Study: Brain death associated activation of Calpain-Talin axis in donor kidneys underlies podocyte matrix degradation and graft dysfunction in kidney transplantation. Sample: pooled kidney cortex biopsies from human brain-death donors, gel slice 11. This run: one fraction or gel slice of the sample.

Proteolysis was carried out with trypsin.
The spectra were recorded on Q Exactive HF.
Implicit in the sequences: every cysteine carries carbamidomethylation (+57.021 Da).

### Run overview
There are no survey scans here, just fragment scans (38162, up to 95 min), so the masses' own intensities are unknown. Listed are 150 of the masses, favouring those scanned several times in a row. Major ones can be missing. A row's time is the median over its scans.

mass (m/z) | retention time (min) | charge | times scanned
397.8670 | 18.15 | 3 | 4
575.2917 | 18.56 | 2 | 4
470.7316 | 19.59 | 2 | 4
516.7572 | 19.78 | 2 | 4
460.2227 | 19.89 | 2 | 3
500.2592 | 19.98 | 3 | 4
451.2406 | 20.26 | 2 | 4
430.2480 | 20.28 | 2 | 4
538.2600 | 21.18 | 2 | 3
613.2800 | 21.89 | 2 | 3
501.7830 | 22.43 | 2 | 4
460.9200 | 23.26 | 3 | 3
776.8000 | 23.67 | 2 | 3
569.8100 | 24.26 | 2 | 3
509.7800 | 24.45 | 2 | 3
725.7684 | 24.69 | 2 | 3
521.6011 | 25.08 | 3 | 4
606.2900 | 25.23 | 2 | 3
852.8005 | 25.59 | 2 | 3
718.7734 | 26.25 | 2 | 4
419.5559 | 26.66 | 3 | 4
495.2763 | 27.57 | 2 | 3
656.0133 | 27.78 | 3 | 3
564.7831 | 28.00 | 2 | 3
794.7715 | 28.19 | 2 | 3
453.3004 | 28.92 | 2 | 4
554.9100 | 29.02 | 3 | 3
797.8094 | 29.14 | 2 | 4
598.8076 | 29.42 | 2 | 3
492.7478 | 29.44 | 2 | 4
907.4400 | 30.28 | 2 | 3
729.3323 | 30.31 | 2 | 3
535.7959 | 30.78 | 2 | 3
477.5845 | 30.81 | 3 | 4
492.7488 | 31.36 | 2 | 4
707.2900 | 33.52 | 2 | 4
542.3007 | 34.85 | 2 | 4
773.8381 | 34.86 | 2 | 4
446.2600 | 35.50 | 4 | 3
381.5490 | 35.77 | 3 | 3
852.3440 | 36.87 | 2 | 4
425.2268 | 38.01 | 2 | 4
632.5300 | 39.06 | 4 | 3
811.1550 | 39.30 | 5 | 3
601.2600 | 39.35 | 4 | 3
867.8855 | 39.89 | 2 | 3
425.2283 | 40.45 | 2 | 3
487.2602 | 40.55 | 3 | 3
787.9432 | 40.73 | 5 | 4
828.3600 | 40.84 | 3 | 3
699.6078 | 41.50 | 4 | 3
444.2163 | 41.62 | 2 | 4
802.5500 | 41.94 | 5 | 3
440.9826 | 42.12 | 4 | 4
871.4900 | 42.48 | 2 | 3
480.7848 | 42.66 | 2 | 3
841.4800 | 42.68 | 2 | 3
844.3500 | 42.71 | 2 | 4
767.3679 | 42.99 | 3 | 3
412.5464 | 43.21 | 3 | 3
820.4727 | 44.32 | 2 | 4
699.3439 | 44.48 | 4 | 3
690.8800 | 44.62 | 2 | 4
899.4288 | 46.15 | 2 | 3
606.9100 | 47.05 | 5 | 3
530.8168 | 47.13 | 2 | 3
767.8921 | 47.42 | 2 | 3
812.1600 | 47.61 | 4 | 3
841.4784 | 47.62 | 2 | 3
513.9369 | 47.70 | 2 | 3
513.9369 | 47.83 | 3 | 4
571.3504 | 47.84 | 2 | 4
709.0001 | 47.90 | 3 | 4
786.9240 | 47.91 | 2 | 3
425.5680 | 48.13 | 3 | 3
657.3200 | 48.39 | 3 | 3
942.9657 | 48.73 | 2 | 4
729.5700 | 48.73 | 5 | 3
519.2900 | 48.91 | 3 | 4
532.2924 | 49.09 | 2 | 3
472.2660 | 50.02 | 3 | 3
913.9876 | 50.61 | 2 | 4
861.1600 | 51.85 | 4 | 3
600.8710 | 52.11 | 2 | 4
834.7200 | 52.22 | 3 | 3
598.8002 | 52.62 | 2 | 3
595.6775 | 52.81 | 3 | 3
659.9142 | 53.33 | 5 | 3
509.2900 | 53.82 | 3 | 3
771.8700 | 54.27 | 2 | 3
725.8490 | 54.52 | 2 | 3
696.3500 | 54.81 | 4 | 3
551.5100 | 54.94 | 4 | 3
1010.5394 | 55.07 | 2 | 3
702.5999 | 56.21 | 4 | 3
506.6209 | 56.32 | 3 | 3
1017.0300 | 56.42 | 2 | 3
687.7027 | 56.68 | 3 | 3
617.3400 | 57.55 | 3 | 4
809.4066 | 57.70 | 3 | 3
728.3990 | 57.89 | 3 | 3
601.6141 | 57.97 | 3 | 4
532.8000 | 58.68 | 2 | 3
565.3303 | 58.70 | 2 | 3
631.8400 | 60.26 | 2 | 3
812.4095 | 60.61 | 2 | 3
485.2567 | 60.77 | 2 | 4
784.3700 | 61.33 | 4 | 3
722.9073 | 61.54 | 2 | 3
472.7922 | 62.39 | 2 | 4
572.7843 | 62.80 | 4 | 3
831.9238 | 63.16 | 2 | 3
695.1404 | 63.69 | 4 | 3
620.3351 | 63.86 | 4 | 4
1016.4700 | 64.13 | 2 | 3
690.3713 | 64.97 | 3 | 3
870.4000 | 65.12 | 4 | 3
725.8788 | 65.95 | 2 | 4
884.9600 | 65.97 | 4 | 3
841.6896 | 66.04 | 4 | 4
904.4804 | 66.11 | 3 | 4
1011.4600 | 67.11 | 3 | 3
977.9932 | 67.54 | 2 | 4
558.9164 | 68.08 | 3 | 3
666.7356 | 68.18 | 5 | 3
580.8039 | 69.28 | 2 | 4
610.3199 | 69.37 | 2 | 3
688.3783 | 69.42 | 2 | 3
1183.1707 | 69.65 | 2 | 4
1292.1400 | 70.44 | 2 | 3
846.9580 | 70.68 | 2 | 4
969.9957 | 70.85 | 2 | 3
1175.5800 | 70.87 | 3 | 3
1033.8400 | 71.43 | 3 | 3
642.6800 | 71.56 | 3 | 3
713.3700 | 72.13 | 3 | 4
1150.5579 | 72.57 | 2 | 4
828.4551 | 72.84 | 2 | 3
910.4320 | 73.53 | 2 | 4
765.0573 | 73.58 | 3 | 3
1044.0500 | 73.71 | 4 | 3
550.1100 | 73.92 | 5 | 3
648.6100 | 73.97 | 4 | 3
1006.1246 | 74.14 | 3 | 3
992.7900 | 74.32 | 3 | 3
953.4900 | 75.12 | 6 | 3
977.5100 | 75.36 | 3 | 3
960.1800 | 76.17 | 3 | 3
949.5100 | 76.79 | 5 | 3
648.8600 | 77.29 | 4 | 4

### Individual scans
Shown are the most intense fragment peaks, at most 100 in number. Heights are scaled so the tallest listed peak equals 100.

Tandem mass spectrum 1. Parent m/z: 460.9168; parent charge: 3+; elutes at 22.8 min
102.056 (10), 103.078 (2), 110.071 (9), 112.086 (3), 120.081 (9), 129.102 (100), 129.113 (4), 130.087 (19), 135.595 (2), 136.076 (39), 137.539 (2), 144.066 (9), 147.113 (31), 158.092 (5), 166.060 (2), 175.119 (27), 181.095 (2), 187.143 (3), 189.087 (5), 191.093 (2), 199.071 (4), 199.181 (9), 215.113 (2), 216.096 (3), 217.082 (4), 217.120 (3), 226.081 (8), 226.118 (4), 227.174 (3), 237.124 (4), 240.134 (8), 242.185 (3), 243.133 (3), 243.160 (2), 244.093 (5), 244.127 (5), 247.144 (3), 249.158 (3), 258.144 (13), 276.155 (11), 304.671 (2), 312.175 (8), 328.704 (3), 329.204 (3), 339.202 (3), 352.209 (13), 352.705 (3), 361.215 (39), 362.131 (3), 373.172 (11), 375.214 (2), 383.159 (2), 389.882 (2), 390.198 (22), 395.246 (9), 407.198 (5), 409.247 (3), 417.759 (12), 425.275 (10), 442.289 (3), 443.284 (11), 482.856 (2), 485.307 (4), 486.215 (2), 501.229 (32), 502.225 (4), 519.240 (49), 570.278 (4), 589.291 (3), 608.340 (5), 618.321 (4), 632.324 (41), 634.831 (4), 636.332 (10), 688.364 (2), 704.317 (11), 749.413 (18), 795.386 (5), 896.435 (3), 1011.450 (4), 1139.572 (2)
Fragment matches:
ion	m/z
y1	147.11
y2	276.16
y3	390.20
y4	519.24
y5	632.32
y6	795.39
y7	896.44
y8	1011.45
y9^2	570.28
b2	242.19
b4	485.31
b4^2	243.16
b6	749.41
b6^2	375.21
y1-H2O	129.10
y1-NH3	130.09
y2-H2O	258.14
y3-NH3	373.17
y4-H2O	501.23
internal-DT-CO	189.09
internal-DT-H2O	199.07
internal-EN-CO	216.10
internal-DT	217.08
internal-EN-H2O	226.08
internal-IE	243.13
internal-EN	244.09
internal-KD	244.13
internal-IENE	486.22
immonium E	102.06
immonium Y	136.08
Likeliest peptide: LKKDTYIENEK
Reliability: secure

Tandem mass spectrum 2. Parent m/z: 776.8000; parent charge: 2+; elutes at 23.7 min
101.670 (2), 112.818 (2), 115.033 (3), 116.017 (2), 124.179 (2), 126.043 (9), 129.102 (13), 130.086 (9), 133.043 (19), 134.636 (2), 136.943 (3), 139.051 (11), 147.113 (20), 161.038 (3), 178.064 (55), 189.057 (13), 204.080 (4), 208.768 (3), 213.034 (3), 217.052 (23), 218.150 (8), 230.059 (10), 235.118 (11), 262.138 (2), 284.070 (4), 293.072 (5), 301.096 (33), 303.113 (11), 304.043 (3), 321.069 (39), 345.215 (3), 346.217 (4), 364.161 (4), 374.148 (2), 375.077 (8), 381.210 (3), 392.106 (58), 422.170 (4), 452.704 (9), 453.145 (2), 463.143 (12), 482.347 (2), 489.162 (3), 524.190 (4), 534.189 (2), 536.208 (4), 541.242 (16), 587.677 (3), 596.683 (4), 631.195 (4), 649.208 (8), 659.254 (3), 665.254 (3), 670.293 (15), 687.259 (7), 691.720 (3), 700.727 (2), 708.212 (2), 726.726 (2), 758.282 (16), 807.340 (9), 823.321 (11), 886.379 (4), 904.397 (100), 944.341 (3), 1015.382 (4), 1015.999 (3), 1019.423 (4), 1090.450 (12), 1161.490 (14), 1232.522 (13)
Fragment matches:
ion	m/z
y1	147.11
y2	218.15
y3	381.21
y4	541.24
y5	670.29
y6	807.34
y7	904.40
y7^2	452.70
y8	1019.42
y9	1090.45
y10	1161.49
y11	1232.52
b2	321.07
b3	392.11
b4	463.14
b5	534.19
b6	649.21
y1-H2O	129.10
y1-NH3	130.09
y7-H2O	886.38
b6-H2O	631.20
a1	133.04
a2	293.07
internal-PH	235.12
internal-CAA	303.11
internal-PHE	364.16
internal-CAAA	374.15
internal-ECY	453.15
internal-PHEC	524.19
internal-PHECY	687.26
Likeliest peptide: CCAAADPHECYAK
Reliability: secure

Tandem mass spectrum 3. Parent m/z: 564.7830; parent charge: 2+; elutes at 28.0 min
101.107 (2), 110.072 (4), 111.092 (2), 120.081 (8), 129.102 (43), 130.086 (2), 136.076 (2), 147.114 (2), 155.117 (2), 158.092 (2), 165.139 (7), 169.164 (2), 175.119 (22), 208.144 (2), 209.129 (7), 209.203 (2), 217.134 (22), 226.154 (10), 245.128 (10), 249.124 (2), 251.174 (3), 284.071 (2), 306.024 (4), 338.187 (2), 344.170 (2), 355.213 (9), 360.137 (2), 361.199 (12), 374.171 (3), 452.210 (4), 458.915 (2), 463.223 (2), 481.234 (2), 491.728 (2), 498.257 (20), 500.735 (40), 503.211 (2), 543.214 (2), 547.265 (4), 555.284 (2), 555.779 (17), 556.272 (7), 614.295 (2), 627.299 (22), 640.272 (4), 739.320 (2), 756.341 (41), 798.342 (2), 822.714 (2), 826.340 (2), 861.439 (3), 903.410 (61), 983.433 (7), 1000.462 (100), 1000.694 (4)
Fragment matches:
ion	m/z
y1	175.12
y2	361.20
y3	498.26
y4	627.30
y5	756.34
y6	903.41
y6^2	452.21
y7	1000.46
y7^2	500.74
b2	226.15
y1-NH3	158.09
y2-NH3	344.17
y3-NH3	481.23
y5-NH3	739.32
y7-NH3	983.43
y7-H2O^2	491.73
b2-H2O	208.14
b2-NH3	209.13
b3-H2O	355.21
a1	101.11
p-H2O^2	555.78
p-NH3^2	556.27
internal-PF-CO	217.13
internal-PF	245.13
internal-PFE	374.17
internal-PFEE	503.21
internal-PFEEH	640.27
immonium H	110.07
immonium F	120.08
Likeliest peptide: KPFEEHWR
Reliability: secure

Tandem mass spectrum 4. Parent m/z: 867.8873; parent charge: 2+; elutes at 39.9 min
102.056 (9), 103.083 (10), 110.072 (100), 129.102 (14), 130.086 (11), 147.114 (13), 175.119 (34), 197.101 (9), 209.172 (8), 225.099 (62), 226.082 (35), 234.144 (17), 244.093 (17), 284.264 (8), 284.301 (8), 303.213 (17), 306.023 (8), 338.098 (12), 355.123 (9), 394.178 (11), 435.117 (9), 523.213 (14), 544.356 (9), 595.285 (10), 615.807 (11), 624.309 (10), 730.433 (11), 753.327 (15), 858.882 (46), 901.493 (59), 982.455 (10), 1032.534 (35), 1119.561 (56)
Fragment matches:
ion	m/z
y1	147.11
y2	234.14
y3	394.18
y4	523.21
y6	753.33
b2	225.10
b6	595.29
b9	982.46
y1-H2O	129.10
y1-NH3	130.09
a2	197.10
p-H2O^2	858.88
immonium E	102.06
immonium H	110.07
Likeliest peptide: HSAGELQQMMVECSK
Reliability: secure

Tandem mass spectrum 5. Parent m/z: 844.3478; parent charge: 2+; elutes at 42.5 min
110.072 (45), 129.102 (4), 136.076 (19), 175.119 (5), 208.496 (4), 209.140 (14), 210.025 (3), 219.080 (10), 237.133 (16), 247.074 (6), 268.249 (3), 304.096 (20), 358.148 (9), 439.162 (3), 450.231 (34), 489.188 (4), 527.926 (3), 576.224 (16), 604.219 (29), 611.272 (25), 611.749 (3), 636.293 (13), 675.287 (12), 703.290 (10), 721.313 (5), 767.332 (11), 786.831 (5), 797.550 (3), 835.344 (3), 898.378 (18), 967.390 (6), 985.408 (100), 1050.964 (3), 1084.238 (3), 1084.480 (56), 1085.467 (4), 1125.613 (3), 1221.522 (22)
Fragment matches:
ion	m/z
y1	175.12
y4	450.23
y6	636.29
y7	767.33
y8	898.38
y9	985.41
y10	1084.48
y11	1221.52
y11^2	611.27
y13^2	721.31
y14^2	786.83
b2	247.07
b3	304.10
b5	604.22
b6	703.29
y9-H2O	967.39
a2	219.08
a5	576.22
p-H2O^2	835.34
internal-HV-CO	209.14
internal-HV	237.13
internal-GYH	358.15
internal-MGYH	489.19
immonium H	110.07
immonium Y	136.08
Likeliest peptide: DMGYHVSMMADSTSR
Reliability: secure

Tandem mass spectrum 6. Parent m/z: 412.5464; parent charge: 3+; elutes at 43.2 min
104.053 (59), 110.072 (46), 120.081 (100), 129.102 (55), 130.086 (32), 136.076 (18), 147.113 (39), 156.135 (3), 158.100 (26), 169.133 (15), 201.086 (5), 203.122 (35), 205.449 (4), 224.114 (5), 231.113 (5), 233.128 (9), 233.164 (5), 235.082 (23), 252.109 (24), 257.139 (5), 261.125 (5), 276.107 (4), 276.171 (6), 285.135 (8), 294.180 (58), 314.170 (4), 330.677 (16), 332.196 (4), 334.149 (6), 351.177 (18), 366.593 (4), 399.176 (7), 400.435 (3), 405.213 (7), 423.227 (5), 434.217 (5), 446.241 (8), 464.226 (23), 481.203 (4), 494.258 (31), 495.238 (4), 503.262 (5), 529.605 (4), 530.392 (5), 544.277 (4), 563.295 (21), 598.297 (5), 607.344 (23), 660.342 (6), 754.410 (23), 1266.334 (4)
Fragment matches:
ion	m/z
y1	147.11
y2	294.18
y3	423.23
y4	494.26
y5	607.34
y6	754.41
y7^2	446.24
y8^2	503.26
b2	231.11
y1-H2O	129.10
y1-NH3	130.09
y2-H2O	276.17
y3-H2O	405.21
y9-NH3^2	544.28
a2	203.12
internal-AE	201.09
internal-NH-CO	224.11
internal-NH	252.11
internal-HF-CO	257.14
internal-HF	285.14
internal-IAE	314.17
internal-FIA	332.20
internal-VNH	351.18
internal-NHF	399.18
immonium M	104.05
immonium H	110.07
immonium F	120.08
Likeliest peptide: MVNHFIAEFK
Reliability: secure

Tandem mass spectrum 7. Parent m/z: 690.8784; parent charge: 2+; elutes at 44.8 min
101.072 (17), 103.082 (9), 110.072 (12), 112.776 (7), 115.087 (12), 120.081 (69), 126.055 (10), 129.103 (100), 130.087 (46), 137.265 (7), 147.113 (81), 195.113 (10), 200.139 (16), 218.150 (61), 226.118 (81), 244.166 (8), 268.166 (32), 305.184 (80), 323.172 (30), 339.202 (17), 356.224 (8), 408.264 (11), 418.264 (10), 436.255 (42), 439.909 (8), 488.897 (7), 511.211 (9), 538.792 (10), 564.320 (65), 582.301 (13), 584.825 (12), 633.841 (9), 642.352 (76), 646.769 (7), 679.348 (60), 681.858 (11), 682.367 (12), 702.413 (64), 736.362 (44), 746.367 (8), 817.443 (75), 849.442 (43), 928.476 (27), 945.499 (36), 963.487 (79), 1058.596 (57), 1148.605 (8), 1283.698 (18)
Fragment matches:
ion	m/z
y1	147.11
y2	218.15
y3	305.18
y4	418.26
y7	702.41
y8	817.44
y9	945.50
y12	1283.70
y12^2	642.35
b2	195.11
b3	323.17
b4	436.26
b5	564.32
b6	679.35
b7	736.36
b8	849.44
b9	963.49
y1-H2O	129.10
y1-NH3	130.09
y2-H2O	200.14
y9-NH3	928.48
y11-H2O^2	584.83
y12-NH3^2	633.84
a4	408.26
p-NH3^2	682.37
internal-PQ	226.12
internal-PQL	339.20
immonium Q	101.07
Likeliest peptide: PPQLQN(+0.98)GLNLSAK
Reliability: secure

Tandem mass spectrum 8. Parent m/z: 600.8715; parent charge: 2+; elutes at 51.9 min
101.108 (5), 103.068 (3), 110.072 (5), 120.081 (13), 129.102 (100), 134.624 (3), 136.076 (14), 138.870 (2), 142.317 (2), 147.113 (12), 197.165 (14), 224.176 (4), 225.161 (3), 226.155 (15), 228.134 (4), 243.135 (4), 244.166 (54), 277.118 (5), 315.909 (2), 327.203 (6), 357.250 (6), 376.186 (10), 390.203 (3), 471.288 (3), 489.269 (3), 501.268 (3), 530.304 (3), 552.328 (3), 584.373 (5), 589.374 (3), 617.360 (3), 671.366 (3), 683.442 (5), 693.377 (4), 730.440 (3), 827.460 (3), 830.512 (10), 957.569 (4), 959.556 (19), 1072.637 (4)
Fragment matches:
ion	m/z
y1	147.11
y2	244.17
y3	357.25
y4	471.29
y5	584.37
y6	683.44
y7	830.51
y8	959.56
y9	1072.64
b5	617.36
b6	730.44
b8	957.57
y1-H2O	129.10
y2-H2O	226.16
b2-H2O	224.18
b2-NH3	225.16
b4-NH3	501.27
b7-NH3	827.46
a1	101.11
internal-LN	228.13
internal-IE	243.14
internal-EF	277.12
internal-VLN	327.20
internal-EFV	376.19
internal-IEF	390.20
internal-IEFV	489.27
immonium F	120.08
Likeliest peptide: KIEFVLNLPK
Reliability: secure

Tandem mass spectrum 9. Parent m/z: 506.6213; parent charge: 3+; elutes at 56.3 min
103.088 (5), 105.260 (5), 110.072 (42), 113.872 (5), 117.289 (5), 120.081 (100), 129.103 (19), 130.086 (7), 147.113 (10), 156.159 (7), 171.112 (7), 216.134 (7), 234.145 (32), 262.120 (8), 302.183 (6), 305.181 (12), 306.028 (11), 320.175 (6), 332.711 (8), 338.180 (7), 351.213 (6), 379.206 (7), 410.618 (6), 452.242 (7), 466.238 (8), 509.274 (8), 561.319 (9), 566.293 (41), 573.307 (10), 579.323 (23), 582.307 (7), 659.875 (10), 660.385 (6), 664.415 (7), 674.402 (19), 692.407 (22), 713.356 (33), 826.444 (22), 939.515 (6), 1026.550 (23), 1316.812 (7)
Fragment matches:
ion	m/z
y1	147.11
y2	234.15
y3	305.18
y4	452.24
y5	509.27
y6	566.29
y7	713.36
y8	826.44
y9	939.52
y10	1026.55
y11^2	582.31
b2	171.11
b6	579.32
b7	692.41
y1-H2O	129.10
y1-NH3	130.09
y2-H2O	216.13
y11-H2O^2	573.31
b6-H2O	561.32
b7-H2O	674.40
a7	664.42
internal-FGG	262.12
internal-IHS	338.18
internal-GAIH	379.21
immonium H	110.07
immonium F	120.08
Likeliest peptide: IGAIHSLIFGGFASK
Reliability: secure

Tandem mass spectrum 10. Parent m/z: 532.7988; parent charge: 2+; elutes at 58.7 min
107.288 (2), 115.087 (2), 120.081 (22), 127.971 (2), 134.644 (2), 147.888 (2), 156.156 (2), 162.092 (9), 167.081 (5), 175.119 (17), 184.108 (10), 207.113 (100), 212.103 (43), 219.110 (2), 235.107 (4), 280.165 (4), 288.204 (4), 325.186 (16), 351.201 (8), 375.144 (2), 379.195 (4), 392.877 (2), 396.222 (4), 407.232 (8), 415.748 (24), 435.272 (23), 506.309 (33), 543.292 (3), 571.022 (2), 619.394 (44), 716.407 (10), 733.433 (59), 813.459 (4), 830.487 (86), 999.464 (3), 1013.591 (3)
Fragment matches:
ion	m/z
y1	175.12
y2	288.20
y3	435.27
y4	506.31
y5	619.39
y6	733.43
y7	830.49
y7^2	415.75
b2	235.11
y6-NH3	716.41
y7-NH3	813.46
y7-NH3^2	407.23
a2	207.11
internal-PN-CO	184.11
internal-PN	212.10
internal-PNL	325.19
internal-PNLA	396.22
internal-PNLAF	543.29
immonium F	120.08
Likeliest peptide: SFPNLAFIR
Reliability: secure

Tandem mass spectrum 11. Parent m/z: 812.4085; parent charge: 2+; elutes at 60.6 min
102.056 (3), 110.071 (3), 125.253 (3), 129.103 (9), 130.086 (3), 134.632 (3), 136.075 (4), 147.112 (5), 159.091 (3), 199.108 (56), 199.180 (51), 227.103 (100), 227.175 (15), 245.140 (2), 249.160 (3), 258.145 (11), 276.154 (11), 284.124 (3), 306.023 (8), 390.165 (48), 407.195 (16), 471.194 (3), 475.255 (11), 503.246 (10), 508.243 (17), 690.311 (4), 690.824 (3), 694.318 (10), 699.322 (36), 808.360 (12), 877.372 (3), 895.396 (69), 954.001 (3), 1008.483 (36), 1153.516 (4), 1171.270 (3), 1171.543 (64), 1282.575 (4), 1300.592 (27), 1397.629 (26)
Fragment matches:
ion	m/z
y1	147.11
y2	276.15
y3	407.20
y4	508.24
y5	694.32
y6	808.36
y7	895.40
y8	1008.48
y9	1171.54
y10	1300.59
y11	1397.63
y11^2	699.32
b2	227.18
y1-H2O	129.10
y1-NH3	130.09
y2-H2O	258.15
y3-NH3	390.17
y9-H2O	1153.52
y10-H2O	1282.58
y11-H2O^2	690.31
a2	199.18
internal-PE-CO	199.11
internal-PE	227.10
internal-LPEY	503.25
immonium E	102.06
immonium Y	136.08
immonium W	159.09
Likeliest peptide: ILPEYLSNWTMEK
Reliability: secure

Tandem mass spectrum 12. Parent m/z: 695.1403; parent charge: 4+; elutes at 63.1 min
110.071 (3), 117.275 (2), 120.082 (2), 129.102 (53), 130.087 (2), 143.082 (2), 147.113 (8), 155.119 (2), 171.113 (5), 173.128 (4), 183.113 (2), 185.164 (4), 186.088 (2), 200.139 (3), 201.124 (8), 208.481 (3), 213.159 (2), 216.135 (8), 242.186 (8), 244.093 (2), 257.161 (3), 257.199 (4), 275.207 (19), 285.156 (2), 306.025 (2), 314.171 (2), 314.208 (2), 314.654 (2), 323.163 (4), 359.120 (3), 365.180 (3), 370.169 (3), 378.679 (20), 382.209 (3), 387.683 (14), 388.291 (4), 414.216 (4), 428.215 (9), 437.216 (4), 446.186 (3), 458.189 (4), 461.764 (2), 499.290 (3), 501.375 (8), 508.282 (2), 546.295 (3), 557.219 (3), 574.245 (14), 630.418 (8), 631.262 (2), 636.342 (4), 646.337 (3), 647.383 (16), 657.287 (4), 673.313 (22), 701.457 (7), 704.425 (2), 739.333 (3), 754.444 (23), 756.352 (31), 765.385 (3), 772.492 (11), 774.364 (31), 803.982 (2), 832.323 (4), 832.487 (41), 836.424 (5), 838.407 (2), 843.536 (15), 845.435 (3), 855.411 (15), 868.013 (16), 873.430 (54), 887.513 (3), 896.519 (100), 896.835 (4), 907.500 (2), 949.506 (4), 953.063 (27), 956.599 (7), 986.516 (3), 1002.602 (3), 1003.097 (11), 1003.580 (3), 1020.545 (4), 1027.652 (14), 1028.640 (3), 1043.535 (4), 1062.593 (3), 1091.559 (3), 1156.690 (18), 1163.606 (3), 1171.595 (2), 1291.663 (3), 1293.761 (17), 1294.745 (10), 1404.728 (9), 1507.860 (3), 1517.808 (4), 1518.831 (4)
Fragment matches:
ion	m/z
y1	147.11
y2	275.21
y3	388.29
y4	501.38
y5	630.42
y6	701.46
y7	772.49
y8	843.54
y9	956.60
y10	1027.65
y11	1156.69
y12	1293.76
y12^2	647.38
y14	1507.86
y14^2	754.44
y15^2	803.98
y16^2	832.49
y17^2	868.01
y18^2	896.52
y19^2	953.06
y20^2	1002.60
b2	216.14
b4	446.19
b5	574.25
b6	673.31
b7	774.36
b7^2	387.68
b8	873.43
b8^2	437.22
b9	986.52
b10	1043.54
b12	1171.60
y1-H2O	129.10
y1-NH3	130.09
y2-H2O	257.20
y18-H2O^2	887.51
b5-NH3	557.22
b7-H2O	756.35
b7-H2O^2	378.68
b8-H2O	855.41
b8-H2O^2	428.22
a8	845.44
internal-AA	143.08
internal-IG	171.11
internal-VT-CO	173.13
internal-VT-H2O	183.11
internal-VI-CO	185.16
internal-GAG	186.09
internal-VT	201.12
internal-VI	213.16
internal-LK	242.19
internal-DQ	244.09
internal-GAGV	285.16
internal-EAL	314.17
internal-TVI	314.21
internal-DDQ	359.12
internal-DDQV	458.19
immonium H	110.07
Likeliest peptide: SKDDQVTVIGAGVTLHEALAAAELLKK
Reliability: secure

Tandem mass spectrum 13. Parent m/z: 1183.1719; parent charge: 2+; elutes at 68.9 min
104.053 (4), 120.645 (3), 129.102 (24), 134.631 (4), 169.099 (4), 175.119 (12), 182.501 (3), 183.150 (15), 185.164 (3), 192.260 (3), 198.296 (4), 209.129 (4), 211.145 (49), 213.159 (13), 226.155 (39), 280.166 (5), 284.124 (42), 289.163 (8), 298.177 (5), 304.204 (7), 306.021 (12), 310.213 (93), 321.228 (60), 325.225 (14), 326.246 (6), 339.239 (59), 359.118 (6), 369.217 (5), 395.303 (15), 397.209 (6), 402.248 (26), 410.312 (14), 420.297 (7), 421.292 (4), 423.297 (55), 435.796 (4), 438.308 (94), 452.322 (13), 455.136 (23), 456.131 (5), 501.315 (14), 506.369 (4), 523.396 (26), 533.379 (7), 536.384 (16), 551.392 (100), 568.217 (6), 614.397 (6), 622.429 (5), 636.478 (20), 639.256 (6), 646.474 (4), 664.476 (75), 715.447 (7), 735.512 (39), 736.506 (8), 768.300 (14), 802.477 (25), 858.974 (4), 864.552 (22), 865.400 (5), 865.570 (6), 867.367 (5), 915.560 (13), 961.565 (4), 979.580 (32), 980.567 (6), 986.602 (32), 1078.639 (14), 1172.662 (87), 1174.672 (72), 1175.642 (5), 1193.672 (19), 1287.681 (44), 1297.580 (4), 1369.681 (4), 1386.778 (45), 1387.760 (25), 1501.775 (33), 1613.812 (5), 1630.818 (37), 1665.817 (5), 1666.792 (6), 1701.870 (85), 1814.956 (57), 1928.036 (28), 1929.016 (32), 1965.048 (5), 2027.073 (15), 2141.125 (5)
Fragment matches:
ion	m/z
y1	175.12
y2	289.16
y3	402.25
y4	501.32
y5	614.40
y6	715.45
y7	802.48
y8	915.56
y9	986.60
y11	1172.66
y12	1287.68
y14	1501.78
y15	1630.82
y16	1701.87
y17	1814.96
y18	1928.04
b2	226.16
b3	339.24
b4	438.31
b5	551.39
b6	664.48
b7	735.51
b8	864.55
b9	979.58
b10	1078.64
b11	1193.67
y15-NH3	1613.81
b2-NH3	209.13
b3-H2O	321.23
b4-H2O	420.30
b5-H2O	533.38
b6-H2O	646.47
b9-H2O	961.57
a4	410.31
a5	523.40
a6	636.48
p-NH3^2	1174.67
internal-PL-CO	183.15
internal-LV-CO	185.16
internal-PL	211.15
internal-LV	213.16
internal-PLV	310.21
internal-LVI	326.25
internal-PLVI	423.30
internal-PLVII	536.38
Likeliest peptide: KPLVIIAEDVDGEALSTLVLNR
Reliability: secure

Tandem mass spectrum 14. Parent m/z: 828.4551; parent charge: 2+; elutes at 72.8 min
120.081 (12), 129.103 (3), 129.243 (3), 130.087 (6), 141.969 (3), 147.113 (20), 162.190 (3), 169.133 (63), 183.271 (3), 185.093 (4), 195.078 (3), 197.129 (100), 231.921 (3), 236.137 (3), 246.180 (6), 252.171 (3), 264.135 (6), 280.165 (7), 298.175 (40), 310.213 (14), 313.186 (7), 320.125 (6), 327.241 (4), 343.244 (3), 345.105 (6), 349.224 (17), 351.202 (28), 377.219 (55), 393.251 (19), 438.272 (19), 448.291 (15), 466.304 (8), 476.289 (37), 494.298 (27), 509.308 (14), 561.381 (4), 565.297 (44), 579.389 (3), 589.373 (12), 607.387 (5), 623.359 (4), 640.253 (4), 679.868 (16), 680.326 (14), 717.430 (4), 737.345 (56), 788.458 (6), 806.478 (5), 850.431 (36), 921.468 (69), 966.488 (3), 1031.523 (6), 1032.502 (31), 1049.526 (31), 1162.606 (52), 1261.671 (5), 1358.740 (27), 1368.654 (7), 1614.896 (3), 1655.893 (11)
Fragment matches:
ion	m/z
y1	147.11
y2	246.18
y3	393.25
y5	565.30
y6	680.33
y7	737.35
y8	850.43
y9	921.47
y10	1049.53
y11	1162.61
y12	1261.67
y13	1358.74
y13^2	679.87
b2	197.13
b3	298.18
b5	494.30
b6	607.39
b8	806.48
y1-H2O	129.10
y1-NH3	130.09
y10-H2O	1031.52
y10-NH3	1032.50
b3-H2O	280.17
b4-H2O	377.22
b5-H2O	476.29
b6-H2O	589.37
b7-H2O	717.43
b8-H2O	788.46
a2	169.13
a5	466.30
a6	579.39
p	1655.89
internal-PVL	310.21
internal-LQA	313.19
internal-GDF	320.13
internal-GDGD	345.11
internal-PVLQ	438.27
internal-PVLQA	509.31
immonium F	120.08
Likeliest peptide: (+26.02)-LGTPVLQALGDGDFVK
Reliability: favoured

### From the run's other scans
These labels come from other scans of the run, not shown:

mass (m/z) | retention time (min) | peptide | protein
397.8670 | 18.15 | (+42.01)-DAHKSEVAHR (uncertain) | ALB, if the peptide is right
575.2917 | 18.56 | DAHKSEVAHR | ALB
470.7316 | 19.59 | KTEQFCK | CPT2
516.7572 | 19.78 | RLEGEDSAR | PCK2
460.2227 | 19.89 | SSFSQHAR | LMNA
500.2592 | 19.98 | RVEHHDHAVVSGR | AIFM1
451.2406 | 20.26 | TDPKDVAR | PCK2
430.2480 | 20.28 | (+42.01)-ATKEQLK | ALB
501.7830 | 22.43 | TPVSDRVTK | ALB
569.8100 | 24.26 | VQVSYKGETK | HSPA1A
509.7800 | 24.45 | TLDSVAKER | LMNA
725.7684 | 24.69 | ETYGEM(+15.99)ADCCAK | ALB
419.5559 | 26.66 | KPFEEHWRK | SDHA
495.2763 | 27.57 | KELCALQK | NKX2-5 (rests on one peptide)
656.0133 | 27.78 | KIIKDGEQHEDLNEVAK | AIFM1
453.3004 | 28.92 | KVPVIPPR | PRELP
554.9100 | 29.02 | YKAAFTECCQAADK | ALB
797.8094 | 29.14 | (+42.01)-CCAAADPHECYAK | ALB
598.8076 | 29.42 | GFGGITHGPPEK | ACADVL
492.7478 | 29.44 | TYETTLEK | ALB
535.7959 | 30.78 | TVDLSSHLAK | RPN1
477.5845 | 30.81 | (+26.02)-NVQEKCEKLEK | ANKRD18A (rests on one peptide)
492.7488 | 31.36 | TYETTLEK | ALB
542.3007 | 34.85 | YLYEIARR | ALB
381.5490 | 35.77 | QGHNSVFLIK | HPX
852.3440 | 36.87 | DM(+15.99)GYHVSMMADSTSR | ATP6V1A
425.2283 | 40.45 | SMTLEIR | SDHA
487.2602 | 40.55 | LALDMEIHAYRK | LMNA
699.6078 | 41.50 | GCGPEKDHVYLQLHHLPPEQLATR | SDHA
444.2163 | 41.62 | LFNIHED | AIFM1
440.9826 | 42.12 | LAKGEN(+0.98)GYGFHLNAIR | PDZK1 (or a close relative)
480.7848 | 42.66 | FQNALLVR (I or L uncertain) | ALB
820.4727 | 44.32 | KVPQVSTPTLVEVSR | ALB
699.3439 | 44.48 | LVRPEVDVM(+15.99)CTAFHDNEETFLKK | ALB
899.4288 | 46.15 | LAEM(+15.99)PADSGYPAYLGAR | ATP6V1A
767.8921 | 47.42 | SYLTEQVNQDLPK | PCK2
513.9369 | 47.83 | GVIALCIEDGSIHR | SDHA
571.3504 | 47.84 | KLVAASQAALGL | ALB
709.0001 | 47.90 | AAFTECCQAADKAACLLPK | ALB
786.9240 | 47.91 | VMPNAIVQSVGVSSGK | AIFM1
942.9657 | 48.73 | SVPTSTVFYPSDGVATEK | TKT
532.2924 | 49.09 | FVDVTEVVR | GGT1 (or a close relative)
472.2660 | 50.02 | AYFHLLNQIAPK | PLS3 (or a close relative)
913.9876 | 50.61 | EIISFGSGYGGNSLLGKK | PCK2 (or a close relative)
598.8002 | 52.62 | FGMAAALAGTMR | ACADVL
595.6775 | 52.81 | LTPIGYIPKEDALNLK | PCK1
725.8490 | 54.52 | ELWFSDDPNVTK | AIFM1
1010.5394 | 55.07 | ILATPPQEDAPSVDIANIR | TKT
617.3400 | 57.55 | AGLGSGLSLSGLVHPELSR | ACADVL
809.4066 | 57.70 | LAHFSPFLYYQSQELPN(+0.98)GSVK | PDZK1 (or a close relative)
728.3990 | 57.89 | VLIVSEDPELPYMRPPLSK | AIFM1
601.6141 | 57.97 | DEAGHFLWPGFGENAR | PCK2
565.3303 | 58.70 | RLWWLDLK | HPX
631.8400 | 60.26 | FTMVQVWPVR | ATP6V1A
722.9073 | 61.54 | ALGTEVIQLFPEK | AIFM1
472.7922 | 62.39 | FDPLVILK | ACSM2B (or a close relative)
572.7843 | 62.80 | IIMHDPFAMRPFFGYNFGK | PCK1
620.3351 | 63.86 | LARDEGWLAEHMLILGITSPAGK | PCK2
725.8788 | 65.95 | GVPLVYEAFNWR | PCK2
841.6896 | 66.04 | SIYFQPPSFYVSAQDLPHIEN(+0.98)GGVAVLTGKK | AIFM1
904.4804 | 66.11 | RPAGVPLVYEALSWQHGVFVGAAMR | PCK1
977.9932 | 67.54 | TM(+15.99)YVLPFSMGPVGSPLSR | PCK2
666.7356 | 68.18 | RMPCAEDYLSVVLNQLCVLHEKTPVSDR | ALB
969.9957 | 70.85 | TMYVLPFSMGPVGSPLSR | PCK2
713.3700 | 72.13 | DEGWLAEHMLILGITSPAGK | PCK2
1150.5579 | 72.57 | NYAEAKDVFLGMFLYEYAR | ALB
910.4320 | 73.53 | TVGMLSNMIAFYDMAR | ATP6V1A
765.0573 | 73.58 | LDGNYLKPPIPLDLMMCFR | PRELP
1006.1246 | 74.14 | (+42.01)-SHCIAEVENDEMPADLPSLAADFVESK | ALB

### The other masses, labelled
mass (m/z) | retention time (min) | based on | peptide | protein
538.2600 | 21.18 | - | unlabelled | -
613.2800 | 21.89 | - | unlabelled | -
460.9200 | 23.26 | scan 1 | LKKDTYIENEK | RPN1
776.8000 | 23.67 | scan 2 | CCAAADPHECYAK | ALB
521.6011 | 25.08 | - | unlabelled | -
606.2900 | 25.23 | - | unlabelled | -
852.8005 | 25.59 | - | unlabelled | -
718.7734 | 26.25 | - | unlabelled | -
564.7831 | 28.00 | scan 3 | KPFEEHWR | SDHA
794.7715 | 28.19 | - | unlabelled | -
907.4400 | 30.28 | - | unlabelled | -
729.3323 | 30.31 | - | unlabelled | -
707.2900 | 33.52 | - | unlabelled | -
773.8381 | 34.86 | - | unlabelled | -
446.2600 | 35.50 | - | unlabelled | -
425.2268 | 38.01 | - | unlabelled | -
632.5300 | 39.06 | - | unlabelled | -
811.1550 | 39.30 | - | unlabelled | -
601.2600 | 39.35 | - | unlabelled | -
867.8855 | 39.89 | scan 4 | HSAGELQQMMVECSK | CPT2
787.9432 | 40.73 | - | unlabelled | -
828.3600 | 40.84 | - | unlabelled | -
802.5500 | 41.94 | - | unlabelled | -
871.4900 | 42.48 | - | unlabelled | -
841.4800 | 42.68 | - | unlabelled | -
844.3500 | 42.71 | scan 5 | DMGYHVSMMADSTSR | ATP6V1A
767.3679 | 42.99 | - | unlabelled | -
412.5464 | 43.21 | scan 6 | MVNHFIAEFK | HSPA8
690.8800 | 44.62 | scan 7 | PPQLQN(+0.98)GLNLSAK | PCK1
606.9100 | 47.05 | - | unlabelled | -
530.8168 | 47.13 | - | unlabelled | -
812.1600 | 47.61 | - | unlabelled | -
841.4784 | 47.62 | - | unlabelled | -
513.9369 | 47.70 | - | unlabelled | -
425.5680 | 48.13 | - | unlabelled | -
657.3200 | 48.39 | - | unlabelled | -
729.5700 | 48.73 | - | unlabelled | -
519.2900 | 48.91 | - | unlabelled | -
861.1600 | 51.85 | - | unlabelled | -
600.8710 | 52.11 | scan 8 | KIEFVLNLPK | ACSM2B (or a close relative)
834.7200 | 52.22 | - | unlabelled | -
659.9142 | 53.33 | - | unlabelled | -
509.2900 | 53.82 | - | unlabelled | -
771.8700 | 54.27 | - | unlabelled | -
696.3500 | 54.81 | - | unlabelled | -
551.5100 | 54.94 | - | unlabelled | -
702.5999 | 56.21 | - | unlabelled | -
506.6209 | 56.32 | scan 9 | IGAIHSLIFGGFASK | ACSS3
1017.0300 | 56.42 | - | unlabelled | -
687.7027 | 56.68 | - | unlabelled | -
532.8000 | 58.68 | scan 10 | SFPNLAFIR | PRELP
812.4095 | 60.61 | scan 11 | ILPEYLSNWTMEK | AIFM1
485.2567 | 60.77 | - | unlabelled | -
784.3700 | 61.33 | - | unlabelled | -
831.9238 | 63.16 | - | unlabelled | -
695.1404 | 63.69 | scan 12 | SKDDQVTVIGAGVTLHEALAAAELLKK | TKT
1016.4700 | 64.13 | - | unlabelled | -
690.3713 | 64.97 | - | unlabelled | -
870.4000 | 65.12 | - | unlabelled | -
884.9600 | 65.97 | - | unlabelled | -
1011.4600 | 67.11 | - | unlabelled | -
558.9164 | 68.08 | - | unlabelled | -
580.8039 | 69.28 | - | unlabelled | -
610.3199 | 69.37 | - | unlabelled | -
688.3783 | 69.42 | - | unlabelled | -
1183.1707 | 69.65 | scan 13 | KPLVIIAEDVDGEALSTLVLNR | HSPD1
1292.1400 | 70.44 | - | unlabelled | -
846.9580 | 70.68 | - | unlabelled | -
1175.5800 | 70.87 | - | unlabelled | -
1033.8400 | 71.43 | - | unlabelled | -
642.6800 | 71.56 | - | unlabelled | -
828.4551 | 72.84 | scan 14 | (+26.02)-LGTPVLQALGDGDFVK (uncertain) | PCK2, if the peptide is right
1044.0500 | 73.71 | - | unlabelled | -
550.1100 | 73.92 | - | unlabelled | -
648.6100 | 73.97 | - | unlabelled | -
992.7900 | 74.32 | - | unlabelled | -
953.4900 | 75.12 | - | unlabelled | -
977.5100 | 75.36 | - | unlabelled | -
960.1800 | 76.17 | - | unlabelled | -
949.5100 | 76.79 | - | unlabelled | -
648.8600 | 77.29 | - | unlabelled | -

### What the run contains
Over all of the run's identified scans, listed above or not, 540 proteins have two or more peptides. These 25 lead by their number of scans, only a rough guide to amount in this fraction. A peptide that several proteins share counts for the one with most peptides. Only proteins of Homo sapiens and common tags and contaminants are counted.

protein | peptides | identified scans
Albumin (ALB, P02768) | 105 | 917
Phosphoenolpyruvate carboxykinase [GTP], mitochondrial (PCK2, Q16822) | 62 | 302
Apoptosis-inducing factor 1, mitochondrial (AIFM1, O95831) | 48 | 162
Heat shock 70 kDa protein 1A (HSPA1A, P0DMV8) | 60 | 143
V-type proton ATPase catalytic subunit A (ATP6V1A, P38606) | 44 | 142
Na(+)/H(+) exchange regulatory cofactor NHE-RF3 (PDZK1, Q5T2W1) | 50 | 137
Prelamin-A/C (LMNA, P02545) | 75 | 132
Succinate dehydrogenase [ubiquinone] flavoprotein subunit, mitochondrial (SDHA, P31040) | 44 | 131
Transketolase (TKT, P29401) | 48 | 118
Very long-chain specific acyl-CoA dehydrogenase, mitochondrial (ACADVL, P49748) | 51 | 111
Phosphoenolpyruvate carboxykinase, cytosolic [GTP] (PCK1, P35558) | 45 | 94
Carnitine O-palmitoyltransferase 2, mitochondrial (CPT2, P23786) | 49 | 89
Lamin-B2 (LMNB2, Q03252) | 57 | 87
Fibrinogen alpha chain (FGA, P02671) | 42 | 76
Heat shock cognate 71 kDa protein (HSPA8, P11142) | 38 | 72
60 kDa heat shock protein, mitochondrial (HSPD1, P10809) | 28 | 72
Plastin-3 (PLS3, P13797) | 39 | 60
Electrogenic aspartate/glutamate antiporter SLC25A13, mitochondrial (SLC25A13, Q9UJS0) | 42 | 59
Dolichyl-diphosphooligosaccharide--protein glycosyltransferase subunit 1 (RPN1, P04843) | 40 | 55
Carnitine O-acetyltransferase (CRAT, P43155) | 32 | 54
Acyl-CoA synthetase short-chain family member 3, mitochondrial (ACSS3, Q9H6R3) | 33 | 51
Stress-70 protein, mitochondrial (HSPA9, P38646) | 37 | 50
Stress-induced-phosphoprotein 1 (STIP1, P31948) | 41 | 48
Lamin-B1 (LMNB1, P20700) | 37 | 48
Leukotriene A-4 hydrolase (LTA4H, P09960) | 29 | 45